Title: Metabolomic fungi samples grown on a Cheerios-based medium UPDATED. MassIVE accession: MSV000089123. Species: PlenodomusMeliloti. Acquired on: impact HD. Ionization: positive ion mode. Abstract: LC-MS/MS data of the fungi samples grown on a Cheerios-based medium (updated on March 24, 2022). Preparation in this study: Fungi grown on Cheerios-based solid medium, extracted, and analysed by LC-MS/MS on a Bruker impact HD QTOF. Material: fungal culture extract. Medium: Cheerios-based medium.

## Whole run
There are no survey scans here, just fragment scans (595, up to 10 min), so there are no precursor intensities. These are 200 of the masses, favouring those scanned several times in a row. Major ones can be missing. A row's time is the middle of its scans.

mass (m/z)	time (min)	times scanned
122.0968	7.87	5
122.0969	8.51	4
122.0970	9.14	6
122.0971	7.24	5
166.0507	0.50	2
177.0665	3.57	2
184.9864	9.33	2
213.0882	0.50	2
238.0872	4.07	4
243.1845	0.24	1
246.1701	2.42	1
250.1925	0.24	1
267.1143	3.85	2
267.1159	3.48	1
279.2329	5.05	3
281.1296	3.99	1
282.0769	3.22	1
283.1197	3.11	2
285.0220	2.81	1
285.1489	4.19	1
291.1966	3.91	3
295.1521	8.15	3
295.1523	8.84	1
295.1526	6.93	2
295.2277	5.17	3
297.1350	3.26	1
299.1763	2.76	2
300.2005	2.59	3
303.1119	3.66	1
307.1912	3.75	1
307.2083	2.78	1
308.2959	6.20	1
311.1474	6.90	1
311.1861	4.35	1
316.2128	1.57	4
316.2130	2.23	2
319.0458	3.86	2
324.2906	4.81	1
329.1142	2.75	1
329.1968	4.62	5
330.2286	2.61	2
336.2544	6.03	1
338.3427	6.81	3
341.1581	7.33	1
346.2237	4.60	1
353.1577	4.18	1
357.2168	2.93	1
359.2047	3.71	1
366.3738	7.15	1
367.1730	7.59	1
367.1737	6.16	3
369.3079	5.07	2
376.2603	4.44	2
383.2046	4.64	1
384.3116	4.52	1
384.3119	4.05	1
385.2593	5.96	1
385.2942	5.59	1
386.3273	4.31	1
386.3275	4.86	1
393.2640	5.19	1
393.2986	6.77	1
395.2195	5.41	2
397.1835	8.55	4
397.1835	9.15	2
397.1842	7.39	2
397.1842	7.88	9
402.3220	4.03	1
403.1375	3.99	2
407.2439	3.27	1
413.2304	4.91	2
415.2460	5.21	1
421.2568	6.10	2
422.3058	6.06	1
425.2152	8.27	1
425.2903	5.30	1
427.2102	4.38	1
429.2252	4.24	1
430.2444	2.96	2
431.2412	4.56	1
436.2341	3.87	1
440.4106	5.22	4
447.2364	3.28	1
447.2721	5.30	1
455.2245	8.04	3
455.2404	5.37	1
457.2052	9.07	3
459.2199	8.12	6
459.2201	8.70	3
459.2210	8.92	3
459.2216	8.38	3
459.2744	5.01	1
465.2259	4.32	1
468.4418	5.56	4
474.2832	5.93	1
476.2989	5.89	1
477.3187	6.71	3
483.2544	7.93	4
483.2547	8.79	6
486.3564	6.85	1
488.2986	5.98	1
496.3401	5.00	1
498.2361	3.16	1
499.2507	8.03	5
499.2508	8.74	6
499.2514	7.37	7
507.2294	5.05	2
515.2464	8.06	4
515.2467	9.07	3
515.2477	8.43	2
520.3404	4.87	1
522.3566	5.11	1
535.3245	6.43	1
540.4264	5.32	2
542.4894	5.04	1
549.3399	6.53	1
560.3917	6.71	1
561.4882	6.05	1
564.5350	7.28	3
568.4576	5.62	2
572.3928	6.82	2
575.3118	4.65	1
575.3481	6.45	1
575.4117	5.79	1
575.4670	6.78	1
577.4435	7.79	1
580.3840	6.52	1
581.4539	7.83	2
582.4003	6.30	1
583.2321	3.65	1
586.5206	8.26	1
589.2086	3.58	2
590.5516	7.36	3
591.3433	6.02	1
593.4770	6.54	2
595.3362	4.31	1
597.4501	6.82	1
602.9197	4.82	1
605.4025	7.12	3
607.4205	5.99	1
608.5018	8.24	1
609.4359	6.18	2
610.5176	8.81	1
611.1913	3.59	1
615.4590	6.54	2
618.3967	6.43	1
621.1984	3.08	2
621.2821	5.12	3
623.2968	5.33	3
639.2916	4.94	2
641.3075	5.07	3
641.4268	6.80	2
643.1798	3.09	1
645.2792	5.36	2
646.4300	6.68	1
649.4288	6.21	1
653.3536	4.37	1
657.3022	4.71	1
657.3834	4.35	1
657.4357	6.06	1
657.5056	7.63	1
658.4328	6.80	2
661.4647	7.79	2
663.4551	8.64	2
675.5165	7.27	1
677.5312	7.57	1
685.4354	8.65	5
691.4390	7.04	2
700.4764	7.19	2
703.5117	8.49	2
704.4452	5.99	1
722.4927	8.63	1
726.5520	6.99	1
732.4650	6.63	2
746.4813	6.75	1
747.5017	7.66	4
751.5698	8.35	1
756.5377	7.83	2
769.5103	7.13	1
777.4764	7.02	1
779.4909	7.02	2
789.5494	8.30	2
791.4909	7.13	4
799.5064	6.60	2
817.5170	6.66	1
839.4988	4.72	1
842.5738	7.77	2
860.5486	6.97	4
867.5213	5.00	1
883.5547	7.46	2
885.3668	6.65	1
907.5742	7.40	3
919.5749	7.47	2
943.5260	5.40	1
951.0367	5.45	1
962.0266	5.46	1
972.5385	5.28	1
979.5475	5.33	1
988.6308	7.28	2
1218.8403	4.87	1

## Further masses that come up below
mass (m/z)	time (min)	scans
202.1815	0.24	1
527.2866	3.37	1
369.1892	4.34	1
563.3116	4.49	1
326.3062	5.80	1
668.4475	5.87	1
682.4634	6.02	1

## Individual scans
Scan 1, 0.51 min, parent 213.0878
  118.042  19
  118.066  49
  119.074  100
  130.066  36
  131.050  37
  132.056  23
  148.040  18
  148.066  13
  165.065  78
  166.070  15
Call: [M+H]+ of C9H12N2O4, probably NC(CO)C(O)c1ccc([N+](=O)[O-])cc1.

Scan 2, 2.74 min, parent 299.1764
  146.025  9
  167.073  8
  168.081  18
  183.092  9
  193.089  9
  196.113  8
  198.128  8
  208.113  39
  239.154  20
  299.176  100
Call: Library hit: Roquefortine A; C18H22N2O2; [M+H]+; CC(=O)OC1C(C)CN(C)C2Cc3c[nH]c4cccc(c34)C12.
Annotated peaks:
167.073: C12H9N+•
168.081: C12H10N+ (C6H13NO2 lost)
183.092: C12H11N2+ (C6H12O2 lost)
193.089: C14H11N+•
196.113: C14H14N+ (C4H9NO2 lost)
198.128: C14H16N+ (C4H7NO2 lost)
208.113: C15H14N+ (C3H9NO2 lost)
239.154: C16H19N2+ (piece *C1C(C)CN(C)C2Cc3c[nH]c4cccc(c34)C12)
299.176: C18H23N2O2+ (precursor)

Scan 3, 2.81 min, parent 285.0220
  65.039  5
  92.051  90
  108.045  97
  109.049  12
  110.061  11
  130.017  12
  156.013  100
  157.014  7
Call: [M+H]+ of Sulfachloropyridazine (C10H9ClN4O2S); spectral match. n1nc(NS(=O)(=O)c2ccc(N)cc2)ccc1Cl.
Annotated peaks:
65.039: C5H5+
92.051: C6H6N+ (piece *c1ccc(N)cc1)
108.045: C6H6NO+ (C4H4ClN3OS lost)
110.061: C6H8NO+ (C4H2ClN3OS lost)
130.017: C4H5ClN3+ (piece *Nc1ccc(Cl)nn1)
156.013: C6H6NO2S+ (piece *S(=O)(=O)c1ccc(N)cc1)

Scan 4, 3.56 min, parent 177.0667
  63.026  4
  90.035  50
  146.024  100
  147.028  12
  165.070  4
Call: [M+H]+ of C9H8N2O2; best candidate, uncertain: 3-methyl-1H-quinazoline-2,4-dione, Cn1c(=O)[nH]c2ccccc2c1=O.
Possible structures for C9H8N2O2 [M+H]+ (probability):
3-methyl-1H-quinazoline-2,4-dione, Cn1c(=O)[nH]c2ccccc2c1=O 0.63
something else 0.37
Annotated peaks:
90.035: C6H4N+ (C3H5NO2 lost)

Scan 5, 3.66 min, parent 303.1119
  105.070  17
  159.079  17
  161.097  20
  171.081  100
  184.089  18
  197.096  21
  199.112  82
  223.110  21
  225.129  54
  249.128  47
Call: [M+Na]+ of C17H16N2O2; best candidate, uncertain: cyclopeptine, CN1C(=O)c2ccccc2NC(=O)C1Cc1ccccc1. Another ion of the same compound would help confirm this.
Annotated peaks:
105.070: C8H9+ (C9H7N2NaO2 lost)
159.079: C9H12NaO+ (C8H4N2O lost)
161.097: C11H13O+ (C6H3N2NaO lost)
171.081: C12H11O+ (C5H5N2NaO lost)
184.089: C13H12O+•
197.096: C14H13O+ (C3H3N2NaO lost)
199.112: C14H15O+ (C3HN2NaO lost)

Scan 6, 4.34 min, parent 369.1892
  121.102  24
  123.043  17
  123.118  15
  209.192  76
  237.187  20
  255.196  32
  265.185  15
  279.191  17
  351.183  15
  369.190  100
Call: Tentatively 3-Hydroxytetradecane-1,3,4-tricarboxylate, CCCCCCCCCCC(C(=O)O)C(O)(CCC(=O)O)C(=O)O or a related isomer (C17H30O7, [M+Na]+).
Possible structures for C17H30O7 [M+Na]+ (probability):
3-Hydroxytetradecane-1,3,4-tricarboxylate, CCCCCCCCCCC(C(=O)O)C(O)(CCC(=O)O)C(=O)O 0.36
2-hydroxytetradecane-1,2,3-tricarboxylic acid, CCCCCCCCCCCC(C(=O)O)C(O)(CC(=O)O)C(=O)O 0.12
something else 0.52
Annotated peaks:
121.102: C9H13+
123.118: C9H15+
209.192: C14H25O+ (C3H5NaO6 lost)
237.187: C15H25O2+ (C2H5NaO5 lost)
369.190: C17H30NaO7+ (precursor)

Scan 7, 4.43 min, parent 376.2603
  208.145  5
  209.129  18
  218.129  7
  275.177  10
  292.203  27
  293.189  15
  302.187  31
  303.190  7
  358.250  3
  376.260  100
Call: [M+H]+ of C21H33N3O3, probably CC(C)(C)C(=O)Nc1cc(NC(=O)C(C)(C)C)cc(NC(=O)C(C)(C)C)c1. Class: Benzene and substituted derivatives.
Possible structures for C21H33N3O3 [M+H]+ (probability):
CC(C)(C)C(=O)Nc1cc(NC(=O)C(C)(C)C)cc(NC(=O)C(C)(C)C)c1 0.71
something else 0.29
Annotated peaks:
208.145: C11H18N3O+ (C10H16O2 lost)
209.129: C11H17N2O2+ (C10H17NO lost)
218.129: C12H16N3O+ (C9H18O2 lost)
275.177: C16H23N2O2+ (piece *c1cc(NC(=O)C(C)(C)C)cc(NC(=O)C(C)(C)C)c1)
292.203: C16H26N3O2+ (piece *Nc1cc(NC(=O)C(C)(C)C)cc(NC(=O)C(C)(C)C)c1)
293.189: C16H25N2O3+ (C5H9N lost)
302.187: C17H24N3O2+ (C4H10O lost)
358.250: C21H32N3O2+ (H2O lost)
376.260: C21H34N3O3+ (precursor)

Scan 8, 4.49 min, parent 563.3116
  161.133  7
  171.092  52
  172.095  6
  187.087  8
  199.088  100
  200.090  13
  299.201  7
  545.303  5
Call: [M+H]+ of Teraspiridole A (C33H42N2O6); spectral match. C(C)(=O)OC1CC2C(C)(C)OC(=O)C=CC2(C)C2CCC3(C)OC4(CC3C12C)c1ccccc1N1C(=O)C(C)NC14 Isomers are not excluded. (Naphthofurans).
Annotated peaks:
161.133: C12H17+
171.092: C11H11N2+
187.087: C11H11N2O+
199.088: C12H11N2O+
299.201: C20H27O2+
545.303: C33H41N2O5+ (H2O lost)

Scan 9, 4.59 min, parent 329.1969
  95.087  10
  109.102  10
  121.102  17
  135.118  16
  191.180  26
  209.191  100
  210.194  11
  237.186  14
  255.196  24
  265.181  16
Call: Tentative: 2-[(1S)-1-carboxyundecyl]-5-oxotetrahydrofuran-2-carboxylic acid (C17H28O6, [M+H]+), OC(=O)C(CCCCCCCCCC)C1(C(=O)O)CCC(=O)O1, or a close isomer. Chain, branch and double-bond positions are not determined.
Annotated peaks:
95.087: C7H11+
109.102: C8H13+
121.102: C9H13+
135.118: C10H15+ (C7H14O6 lost)
191.180: C14H23+ (C3H6O6 lost)
209.191: C14H25O+ (C3H4O5 lost)
237.186: C15H25O2+ (C2H4O4 lost)
255.196: C15H27O3+ (C2H2O3 lost)
265.181: C16H25O3+ (CH2O2 + H2O lost)

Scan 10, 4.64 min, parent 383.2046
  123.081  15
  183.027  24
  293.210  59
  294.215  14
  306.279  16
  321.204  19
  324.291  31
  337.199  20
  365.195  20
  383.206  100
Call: Tentatively CCCCCCCCCCC(C(=O)O)C(O)(CCC(=O)OC)C(=O)O or a related isomer (C18H32O7, [M+Na]+). Class: Carboxylic acids and derivatives. A better scan would help confirm this.
Possible structures for C18H32O7 [M+Na]+ (probability):
CCCCCCCCCCC(C(=O)O)C(O)(CCC(=O)OC)C(=O)O 0.23
2-(6-ethoxycarbonylundecan-6-yl)-2-hydroxybutanedioic acid, CCCCCC(CCCCC)(C(=O)OCC)C(O)(CC(=O)O)C(=O)O 0.05
something else 0.72
Annotated peaks:
123.081: C8H11O+
183.027: C6H8NaO5+
293.210: C16H30NaO3+ (C2H2O4 lost)
321.204: C17H30NaO4+ (CH2O3 lost)
337.199: C17H30NaO5+ (CH2O2 lost)
365.195: C18H30NaO6+ (H2O lost)
383.206: C18H32NaO7+ (precursor)

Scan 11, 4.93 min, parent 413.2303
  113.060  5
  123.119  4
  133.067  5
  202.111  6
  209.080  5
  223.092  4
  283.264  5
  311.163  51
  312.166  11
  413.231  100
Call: Likely Mevastatin, CCC(C)C(=O)OC1CCC=C2C=CC(C)C(CCC3CC(O)CC(=O)O3)C21 or a close isomer (C23H34O5, [M+Na]+).
Possible structures for C23H34O5 [M+Na]+ (probability):
Mevastatin, CCC(C)C(=O)OC1CCC=C2C=CC(C)C(CCC3CC(O)CC(=O)O3)C21 0.38
CCC(C)C(=O)OC1CCC=C2C=CC(C)C(CCC3CC(=O)CC(O)O3)C21 0.05
something else 0.57
Annotated peaks:
113.060: C6H9O2+
311.163: C18H24NaO3+ (C5H10O2 lost)
413.231: C23H34NaO5+ (precursor)

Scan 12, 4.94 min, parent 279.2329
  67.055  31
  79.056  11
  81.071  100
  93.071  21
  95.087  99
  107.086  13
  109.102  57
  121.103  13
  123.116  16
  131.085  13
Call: FA 18:3, C18H30O2, [M+H]+ (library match). Double-bond position and branching are not determined. (fatty acid).
Annotated peaks:
67.055: C5H7+
79.056: C6H7+
81.071: C6H9+ (C12H22O2 lost)
93.071: C7H9+ (C11H22O2 lost)
95.087: C7H11+ (C11H20O2 lost)
107.086: C8H11+ (C10H20O2 lost)
109.102: C8H13+ (C10H18O2 lost)
121.103: C9H13+ (C9H18O2 lost)
123.116: C9H15+ (C9H16O2 lost)

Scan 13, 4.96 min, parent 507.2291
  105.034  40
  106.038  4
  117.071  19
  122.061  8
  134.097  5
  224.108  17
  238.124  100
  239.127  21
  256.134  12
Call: Asperphenamate, C32H30N2O4, [M+H]+, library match (level 2). SMILES O=C(NC(COC(=O)C(Cc1ccccc1)NC(=O)c1ccccc1)Cc1ccccc1)c1ccccc1.
Annotated peaks:
105.034: C7H5O+ benzoyl
117.071: C9H9+
122.061: C7H8NO+ (piece *NC(=O)c1ccccc1)
134.097: C9H12N+
224.108: C15H14NO+ (piece *C(Cc1ccccc1)NC(=O)c1ccccc1)
238.124: C16H16NO+ (piece *CC(Cc1ccccc1)NC(=O)c1ccccc1)
256.134: C16H18NO2+

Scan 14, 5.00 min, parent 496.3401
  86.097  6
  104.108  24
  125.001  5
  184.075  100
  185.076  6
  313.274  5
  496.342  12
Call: Lipid: LPC 16:0 (C24H50NO7P, [M+H]+). Branching and the place of the chain on the backbone are not determined.
Annotated peaks:
86.097: C5H12N+
104.108: C5H14NO+
125.001: C2H6O4P+
184.075: C5H15NO4P+
313.274: C19H37O3+ (C5H14NO4P lost)
496.342: C24H51NO7P+ (precursor)

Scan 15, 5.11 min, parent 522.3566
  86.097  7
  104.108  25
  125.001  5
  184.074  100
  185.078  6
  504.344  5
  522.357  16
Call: LPC 18:1, C26H52NO7P, [M+H]+; lysophosphatidylcholine by its class-specific fragments. The chain is known only by its carbons and double bonds.
Annotated peaks:
86.097: C5H12N+
104.108: C5H14NO+
125.001: C2H6O4P+
184.074: C5H15NO4P+
504.344: C26H51NO6P+ (H2O lost)
522.357: C26H53NO7P+ (precursor)

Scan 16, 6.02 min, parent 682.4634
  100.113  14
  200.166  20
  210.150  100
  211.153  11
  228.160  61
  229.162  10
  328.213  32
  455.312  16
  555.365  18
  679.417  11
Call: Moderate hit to Enniatin A, CCC(C)C1C(=O)OC(C(C)C)C(=O)N(C)C(C(C)CC)C(=O)OC(C(C)C)C(=O)N(C)C(C(C)CC)C(=O)OC(C(C)C)C(=O)N1C; C36H63N3O9 as [M+H]+. The formula is firmer than the structure.
Annotated peaks:
100.113: C6H14N+
200.166: C11H22NO2+
210.150: C12H20NO2+
228.160: C12H22NO3+
328.213: C17H30NO5+
455.312: C24H43N2O6+
555.365: C29H51N2O8+ (C7H13NO lost)

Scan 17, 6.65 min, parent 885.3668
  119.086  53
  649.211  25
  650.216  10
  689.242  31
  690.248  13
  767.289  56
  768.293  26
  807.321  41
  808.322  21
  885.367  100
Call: [M+H]+ of C53H58O8P2; best candidate, uncertain: CC(C)(c1ccccc1)c1ccc(OP2(=O)OCC3(CO2)COP(=O)(Oc2ccc(C(C)(C)c4ccccc4)cc2C(C)(C)c2ccccc2)OC3)c(C(C)(C)c2ccccc2)c1.
Possible structures for C53H58O8P2 [M+H]+ (probability):
CC(C)(c1ccccc1)c1ccc(OP2(=O)OCC3(CO2)COP(=O)(Oc2ccc(C(C)(C)c4ccccc4)cc2C(C)(C)c2ccccc2)OC3)c(C(C)(C)c2ccccc2)c1 0.55
something else 0.45
Annotated peaks:
119.086: C9H11+
689.242: C38H43O8P2+ (C15H16 lost)
807.321: C47H53O8P2+ (C6H6 lost)
885.367: C53H59O8P2+ (precursor)

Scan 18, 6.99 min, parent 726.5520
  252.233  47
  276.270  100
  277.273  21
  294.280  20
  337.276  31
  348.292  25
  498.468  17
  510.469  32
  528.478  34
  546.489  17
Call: Likely the lipid HexCer 35:3;O3 (C41H75NO9, [M+H]+).
Annotated peaks:
252.233: C16H30NO+
276.270: C19H34N+
294.280: C19H36NO+
337.276: C21H37O3+
348.292: C22H38NO2+
498.468: C34H60NO+
528.478: C35H62NO2+ (C6H14O7 lost)
546.489: C35H64NO3+ (C6H12O6 lost)

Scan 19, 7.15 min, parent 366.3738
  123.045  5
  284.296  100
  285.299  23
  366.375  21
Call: Tentatively N-cyclohexyloctadecanamide, CCCCCCCCCCCCCCCCCC(=O)NC1CCCCC1 or a related isomer (C24H47NO, [M+H]+). A better scan would help confirm this.
Annotated peaks:
284.296: C18H38NO+ (C6H10 lost)
366.375: C24H48NO+ (precursor)

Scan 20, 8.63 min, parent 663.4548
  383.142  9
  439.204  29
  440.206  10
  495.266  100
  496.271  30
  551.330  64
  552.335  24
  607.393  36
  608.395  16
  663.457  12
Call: C42H63O4P, seen as [M+H]+. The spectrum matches Tris(2,4-di-tert-butylphenyl)phosphate, CC(C)(C)c1ccc(OP(=O)(Oc2ccc(C(C)(C)C)cc2C(C)(C)C)Oc2ccc(C(C)(C)C)cc2C(C)(C)C)c(C(C)(C)C)c1 (MSI level 2). No standard was run, so an isomer is possible.
Annotated peaks:
383.142: C22H24O4P+
439.204: C26H32O4P+
495.266: C30H40O4P+ (C12H24 lost)
551.330: C34H48O4P+ (C8H16 lost)
607.393: C38H56O4P+ (C4H8 lost)
663.457: C42H64O4P+ (precursor)

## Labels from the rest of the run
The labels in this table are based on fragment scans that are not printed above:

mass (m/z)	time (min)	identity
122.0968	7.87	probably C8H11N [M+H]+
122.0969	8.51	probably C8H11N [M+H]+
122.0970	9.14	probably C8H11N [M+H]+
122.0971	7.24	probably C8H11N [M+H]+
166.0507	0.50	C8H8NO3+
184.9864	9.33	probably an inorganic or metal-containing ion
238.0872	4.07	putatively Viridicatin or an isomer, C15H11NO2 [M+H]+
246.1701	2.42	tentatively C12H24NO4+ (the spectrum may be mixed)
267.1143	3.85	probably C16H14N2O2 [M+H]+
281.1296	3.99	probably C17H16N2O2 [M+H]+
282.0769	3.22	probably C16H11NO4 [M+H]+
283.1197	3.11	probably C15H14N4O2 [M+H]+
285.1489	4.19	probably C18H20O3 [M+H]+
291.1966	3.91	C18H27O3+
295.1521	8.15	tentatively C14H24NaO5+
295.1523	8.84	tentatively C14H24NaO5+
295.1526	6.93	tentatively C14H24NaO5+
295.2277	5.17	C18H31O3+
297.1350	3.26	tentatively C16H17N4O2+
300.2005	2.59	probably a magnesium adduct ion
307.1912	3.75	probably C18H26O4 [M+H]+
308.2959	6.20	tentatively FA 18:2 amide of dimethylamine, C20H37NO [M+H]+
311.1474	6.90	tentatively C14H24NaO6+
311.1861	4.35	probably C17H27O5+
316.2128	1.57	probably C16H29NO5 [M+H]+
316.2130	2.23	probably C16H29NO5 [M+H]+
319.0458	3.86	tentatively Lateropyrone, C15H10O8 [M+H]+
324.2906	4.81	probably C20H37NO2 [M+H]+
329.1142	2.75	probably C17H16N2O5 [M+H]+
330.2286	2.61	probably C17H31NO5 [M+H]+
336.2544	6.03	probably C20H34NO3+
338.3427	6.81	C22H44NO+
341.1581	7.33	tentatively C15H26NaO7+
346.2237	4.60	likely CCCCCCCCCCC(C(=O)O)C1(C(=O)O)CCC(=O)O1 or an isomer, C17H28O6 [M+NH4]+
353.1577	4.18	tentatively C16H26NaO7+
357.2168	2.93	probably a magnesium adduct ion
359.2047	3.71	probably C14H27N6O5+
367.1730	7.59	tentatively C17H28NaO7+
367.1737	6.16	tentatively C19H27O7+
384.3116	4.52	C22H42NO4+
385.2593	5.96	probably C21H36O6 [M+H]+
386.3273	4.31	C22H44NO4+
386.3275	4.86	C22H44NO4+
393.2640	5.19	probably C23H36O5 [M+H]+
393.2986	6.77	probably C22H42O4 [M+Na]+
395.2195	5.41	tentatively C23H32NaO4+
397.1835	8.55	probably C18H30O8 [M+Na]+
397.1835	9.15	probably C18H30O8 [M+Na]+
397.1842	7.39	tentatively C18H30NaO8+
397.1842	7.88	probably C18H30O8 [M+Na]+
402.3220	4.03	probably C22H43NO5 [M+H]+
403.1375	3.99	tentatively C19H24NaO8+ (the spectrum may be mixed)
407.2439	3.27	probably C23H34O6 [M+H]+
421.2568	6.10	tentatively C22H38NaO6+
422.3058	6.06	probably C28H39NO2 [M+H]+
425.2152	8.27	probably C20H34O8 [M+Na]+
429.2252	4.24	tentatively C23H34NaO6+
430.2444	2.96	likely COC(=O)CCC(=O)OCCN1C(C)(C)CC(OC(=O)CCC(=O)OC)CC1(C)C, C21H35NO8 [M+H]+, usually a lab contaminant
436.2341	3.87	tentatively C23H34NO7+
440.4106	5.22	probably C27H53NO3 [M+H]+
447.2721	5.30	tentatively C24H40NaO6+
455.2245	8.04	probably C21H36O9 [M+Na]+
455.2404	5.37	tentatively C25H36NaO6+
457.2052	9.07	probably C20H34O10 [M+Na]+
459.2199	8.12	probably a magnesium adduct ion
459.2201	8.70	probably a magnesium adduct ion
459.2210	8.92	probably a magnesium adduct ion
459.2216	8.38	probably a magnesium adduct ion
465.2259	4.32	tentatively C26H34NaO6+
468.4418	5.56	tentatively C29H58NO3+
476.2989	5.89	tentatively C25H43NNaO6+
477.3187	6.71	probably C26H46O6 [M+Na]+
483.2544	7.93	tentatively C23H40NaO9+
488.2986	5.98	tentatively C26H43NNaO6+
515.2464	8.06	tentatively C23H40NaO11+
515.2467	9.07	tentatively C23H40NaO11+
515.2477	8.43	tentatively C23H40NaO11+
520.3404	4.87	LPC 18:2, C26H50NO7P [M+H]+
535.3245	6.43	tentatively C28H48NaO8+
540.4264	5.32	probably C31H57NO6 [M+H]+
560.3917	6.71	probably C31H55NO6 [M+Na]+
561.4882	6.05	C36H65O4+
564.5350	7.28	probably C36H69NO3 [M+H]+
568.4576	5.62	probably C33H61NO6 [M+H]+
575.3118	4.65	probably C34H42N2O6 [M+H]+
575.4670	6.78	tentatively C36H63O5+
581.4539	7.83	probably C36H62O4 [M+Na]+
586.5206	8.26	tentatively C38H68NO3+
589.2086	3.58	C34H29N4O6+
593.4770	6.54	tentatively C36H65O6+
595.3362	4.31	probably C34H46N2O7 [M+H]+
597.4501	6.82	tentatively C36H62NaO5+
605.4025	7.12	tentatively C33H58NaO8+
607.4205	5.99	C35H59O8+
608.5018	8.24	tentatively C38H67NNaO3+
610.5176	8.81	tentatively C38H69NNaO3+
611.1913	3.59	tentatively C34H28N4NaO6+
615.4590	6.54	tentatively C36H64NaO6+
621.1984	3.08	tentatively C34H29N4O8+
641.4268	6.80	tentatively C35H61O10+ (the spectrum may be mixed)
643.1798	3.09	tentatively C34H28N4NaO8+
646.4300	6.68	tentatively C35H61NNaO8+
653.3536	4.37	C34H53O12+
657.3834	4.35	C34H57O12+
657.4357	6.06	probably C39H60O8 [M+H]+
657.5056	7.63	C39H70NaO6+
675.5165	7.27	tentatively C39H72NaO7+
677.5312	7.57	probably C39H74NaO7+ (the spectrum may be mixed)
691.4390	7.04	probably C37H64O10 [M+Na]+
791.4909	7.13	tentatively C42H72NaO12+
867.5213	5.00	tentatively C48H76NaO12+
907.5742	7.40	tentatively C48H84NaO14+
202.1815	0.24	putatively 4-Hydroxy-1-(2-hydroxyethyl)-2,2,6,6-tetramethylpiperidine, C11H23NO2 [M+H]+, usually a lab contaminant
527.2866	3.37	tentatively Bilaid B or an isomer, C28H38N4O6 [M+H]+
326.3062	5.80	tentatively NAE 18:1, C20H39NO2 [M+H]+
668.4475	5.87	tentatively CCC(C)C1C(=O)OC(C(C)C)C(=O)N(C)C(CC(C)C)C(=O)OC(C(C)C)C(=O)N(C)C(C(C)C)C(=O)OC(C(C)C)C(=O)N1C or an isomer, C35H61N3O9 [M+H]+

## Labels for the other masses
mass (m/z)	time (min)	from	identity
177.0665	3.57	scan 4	tentatively 3-methyl-1H-quinazoline-2,4-dione, C9H8N2O2 [M+H]+
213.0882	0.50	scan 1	likely NC(CO)C(O)c1ccc([N+](=O)[O-])cc1, C9H12N2O4 [M+H]+
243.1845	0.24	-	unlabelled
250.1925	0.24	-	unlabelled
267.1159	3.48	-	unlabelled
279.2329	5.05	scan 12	putatively FA 18:3, C18H30O2 [M+H]+
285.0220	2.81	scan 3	putatively Sulfachloropyridazine, C10H9ClN4O2S [M+H]+, often an added standard
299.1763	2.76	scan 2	putatively Roquefortine A, C18H22N2O2 [M+H]+
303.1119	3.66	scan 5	tentatively cyclopeptine, C17H16N2O2 [M+Na]+
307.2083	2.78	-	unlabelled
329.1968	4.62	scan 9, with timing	tentatively 2-[(1S)-1-carboxyundecyl]-5-oxotetrahydrofuran-2-carboxylic acid or an isomer, C17H28O6 [M+H]+, though it may just be [M+H]+ of the molecule that gives 346.2237 (likely CCCCCCCCCCC(C(=O)O)C1(C(=O)O)CCC(=O)O1 or an isomer)
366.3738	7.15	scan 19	tentatively N-cyclohexyloctadecanamide or an isomer, C24H47NO [M+H]+, usually a lab contaminant
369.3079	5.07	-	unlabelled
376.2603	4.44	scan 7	likely CC(C)(C)C(=O)Nc1cc(NC(=O)C(C)(C)C)cc(NC(=O)C(C)(C)C)c1, C21H33N3O3 [M+H]+, usually a lab contaminant
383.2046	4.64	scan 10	tentatively CCCCCCCCCCC(C(=O)O)C(O)(CCC(=O)OC)C(=O)O or an isomer, C18H32O7 [M+Na]+
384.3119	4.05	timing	probably [M+H-H2O]+ of the molecule that gives 402.3220 (C22H43NO5)
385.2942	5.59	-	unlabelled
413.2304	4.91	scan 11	likely Mevastatin or an isomer, C23H34O5 [M+Na]+
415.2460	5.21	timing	probably [M+Na]+ of the molecule that gives 393.2640 (C23H36O5)
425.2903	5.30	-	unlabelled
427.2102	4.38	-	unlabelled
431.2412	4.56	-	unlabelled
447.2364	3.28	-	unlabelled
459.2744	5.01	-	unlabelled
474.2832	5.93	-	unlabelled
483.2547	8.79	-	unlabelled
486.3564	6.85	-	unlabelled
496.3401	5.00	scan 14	LPC 16:0, C24H50NO7P [M+H]+
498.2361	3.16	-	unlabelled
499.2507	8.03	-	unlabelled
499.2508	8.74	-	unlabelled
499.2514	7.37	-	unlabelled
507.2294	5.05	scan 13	putatively Asperphenamate, C32H30N2O4 [M+H]+
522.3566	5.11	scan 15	LPC 18:1, C26H52NO7P [M+H]+
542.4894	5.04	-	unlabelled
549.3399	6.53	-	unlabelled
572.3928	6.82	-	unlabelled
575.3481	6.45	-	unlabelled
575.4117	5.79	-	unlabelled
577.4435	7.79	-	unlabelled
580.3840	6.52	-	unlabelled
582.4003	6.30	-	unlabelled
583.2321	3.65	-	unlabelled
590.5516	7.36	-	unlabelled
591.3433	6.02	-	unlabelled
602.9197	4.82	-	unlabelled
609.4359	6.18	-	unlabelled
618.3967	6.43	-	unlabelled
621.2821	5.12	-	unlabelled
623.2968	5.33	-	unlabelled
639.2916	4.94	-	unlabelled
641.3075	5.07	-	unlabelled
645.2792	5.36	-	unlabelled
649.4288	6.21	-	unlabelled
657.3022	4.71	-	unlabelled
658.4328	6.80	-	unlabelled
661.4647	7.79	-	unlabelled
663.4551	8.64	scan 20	putatively Tris(2,4-di-tert-butylphenyl)phosphate, C42H63O4P [M+H]+, usually a lab contaminant
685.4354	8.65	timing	probably [M+Na]+ of the molecule that gives 663.4551 (putatively Tris(2,4-di-tert-butylphenyl)phosphate), usually a lab contaminant
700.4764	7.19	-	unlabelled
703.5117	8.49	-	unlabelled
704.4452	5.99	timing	probably [M+Na]+ of the molecule that gives 682.4634 (tentatively Enniatin A or an isomer)
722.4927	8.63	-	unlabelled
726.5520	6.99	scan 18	likely HexCer 35:3;O3, C41H75NO9 [M+H]+
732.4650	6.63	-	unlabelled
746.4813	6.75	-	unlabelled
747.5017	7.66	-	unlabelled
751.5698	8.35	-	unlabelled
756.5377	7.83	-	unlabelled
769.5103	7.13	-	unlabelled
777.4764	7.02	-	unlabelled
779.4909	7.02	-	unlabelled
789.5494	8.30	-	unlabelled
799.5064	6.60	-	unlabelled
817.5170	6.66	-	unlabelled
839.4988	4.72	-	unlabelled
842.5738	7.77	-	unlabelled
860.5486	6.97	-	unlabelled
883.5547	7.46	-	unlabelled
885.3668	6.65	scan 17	tentatively CC(C)(c1ccccc1)c1ccc(OP2(=O)OCC3(CO2)COP(=O)(Oc2ccc(C(C)(C)c4ccccc4)cc2C(C)(C)c2ccccc2)OC3)c(C(C)(C)c2ccccc2)c1, C53H58O8P2 [M+H]+, usually a lab contaminant
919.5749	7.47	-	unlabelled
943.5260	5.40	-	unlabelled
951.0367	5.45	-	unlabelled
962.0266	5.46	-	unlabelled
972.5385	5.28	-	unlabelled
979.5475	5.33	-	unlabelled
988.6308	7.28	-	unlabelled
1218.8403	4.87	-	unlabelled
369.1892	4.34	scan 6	tentatively 3-Hydroxytetradecane-1,3,4-tricarboxylate or an isomer, C17H30O7 [M+Na]+
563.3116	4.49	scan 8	putatively Teraspiridole A, C33H42N2O6 [M+H]+
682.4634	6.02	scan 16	tentatively Enniatin A or an isomer, C36H63N3O9 [M+H]+

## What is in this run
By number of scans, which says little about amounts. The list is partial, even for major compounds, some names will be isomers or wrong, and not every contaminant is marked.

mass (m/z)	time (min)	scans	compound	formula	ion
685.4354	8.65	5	putatively Tris(2,4-di-tert-butylphenyl)phosphate, usually a lab contaminant	C42H63O4P	probably [M+Na]+
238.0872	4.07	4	putatively Viridicatin or an isomer	C15H11NO2	[M+H]+
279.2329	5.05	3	putatively FA 18:3	C18H30O2	[M+H]+
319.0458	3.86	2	tentatively Lateropyrone	C15H10O8	[M+H]+
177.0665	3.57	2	tentatively 3-methyl-1H-quinazoline-2,4-dione	C9H8N2O2	[M+H]+
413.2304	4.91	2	likely Mevastatin or an isomer	C23H34O5	[M+Na]+
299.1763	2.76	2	putatively Roquefortine A	C18H22N2O2	[M+H]+
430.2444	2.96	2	likely COC(=O)CCC(=O)OCCN1C(C)(C)CC(OC(=O)CCC(=O)OC)CC1(C)C, usually a lab contaminant	C21H35NO8	[M+H]+
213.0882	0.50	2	likely NC(CO)C(O)c1ccc([N+](=O)[O-])cc1	C9H12N2O4	[M+H]+
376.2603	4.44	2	likely CC(C)(C)C(=O)Nc1cc(NC(=O)C(C)(C)C)cc(NC(=O)C(C)(C)C)c1, usually a lab contaminant	C21H33N3O3	[M+H]+
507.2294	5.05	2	putatively Asperphenamate	C32H30N2O4	[M+H]+
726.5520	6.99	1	likely HexCer 35:3;O3	C41H75NO9	[M+H]+
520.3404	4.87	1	LPC 18:2	C26H50NO7P	[M+H]+
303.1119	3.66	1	tentatively cyclopeptine	C17H16N2O2	[M+Na]+
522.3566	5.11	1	LPC 18:1	C26H52NO7P	[M+H]+
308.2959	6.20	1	tentatively FA 18:2 amide of dimethylamine	C20H37NO	[M+H]+
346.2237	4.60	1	likely CCCCCCCCCCC(C(=O)O)C1(C(=O)O)CCC(=O)O1 or an isomer	C17H28O6	[M+NH4]+
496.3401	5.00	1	LPC 16:0	C24H50NO7P	[M+H]+
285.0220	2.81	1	putatively Sulfachloropyridazine, often an added standard	C10H9ClN4O2S	[M+H]+
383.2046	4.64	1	tentatively CCCCCCCCCCC(C(=O)O)C(O)(CCC(=O)OC)C(=O)O or an isomer	C18H32O7	[M+Na]+
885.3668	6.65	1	tentatively CC(C)(c1ccccc1)c1ccc(OP2(=O)OCC3(CO2)COP(=O)(Oc2ccc(C(C)(C)c4ccccc4)cc2C(C)(C)c2ccccc2)OC3)c(C(C)(C)c2ccccc2)c1, usually a lab contaminant	C53H58O8P2	[M+H]+
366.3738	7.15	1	tentatively N-cyclohexyloctadecanamide or an isomer, usually a lab contaminant	C24H47NO	[M+H]+
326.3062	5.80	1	tentatively NAE 18:1	C20H39NO2	[M+H]+
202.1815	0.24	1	putatively 4-Hydroxy-1-(2-hydroxyethyl)-2,2,6,6-tetramethylpiperidine, usually a lab contaminant	C11H23NO2	[M+H]+
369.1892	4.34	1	tentatively 3-Hydroxytetradecane-1,3,4-tricarboxylate or an isomer	C17H30O7	[M+Na]+
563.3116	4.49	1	putatively Teraspiridole A	C33H42N2O6	[M+H]+
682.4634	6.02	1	tentatively Enniatin A or an isomer	C36H63N3O9	[M+H]+
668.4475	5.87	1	tentatively CCC(C)C1C(=O)OC(C(C)C)C(=O)N(C)C(CC(C)C)C(=O)OC(C(C)C)C(=O)N(C)C(C(C)C)C(=O)OC(C(C)C)C(=O)N1C or an isomer	C35H61N3O9	[M+H]+
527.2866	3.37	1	tentatively Bilaid B or an isomer	C28H38N4O6	[M+H]+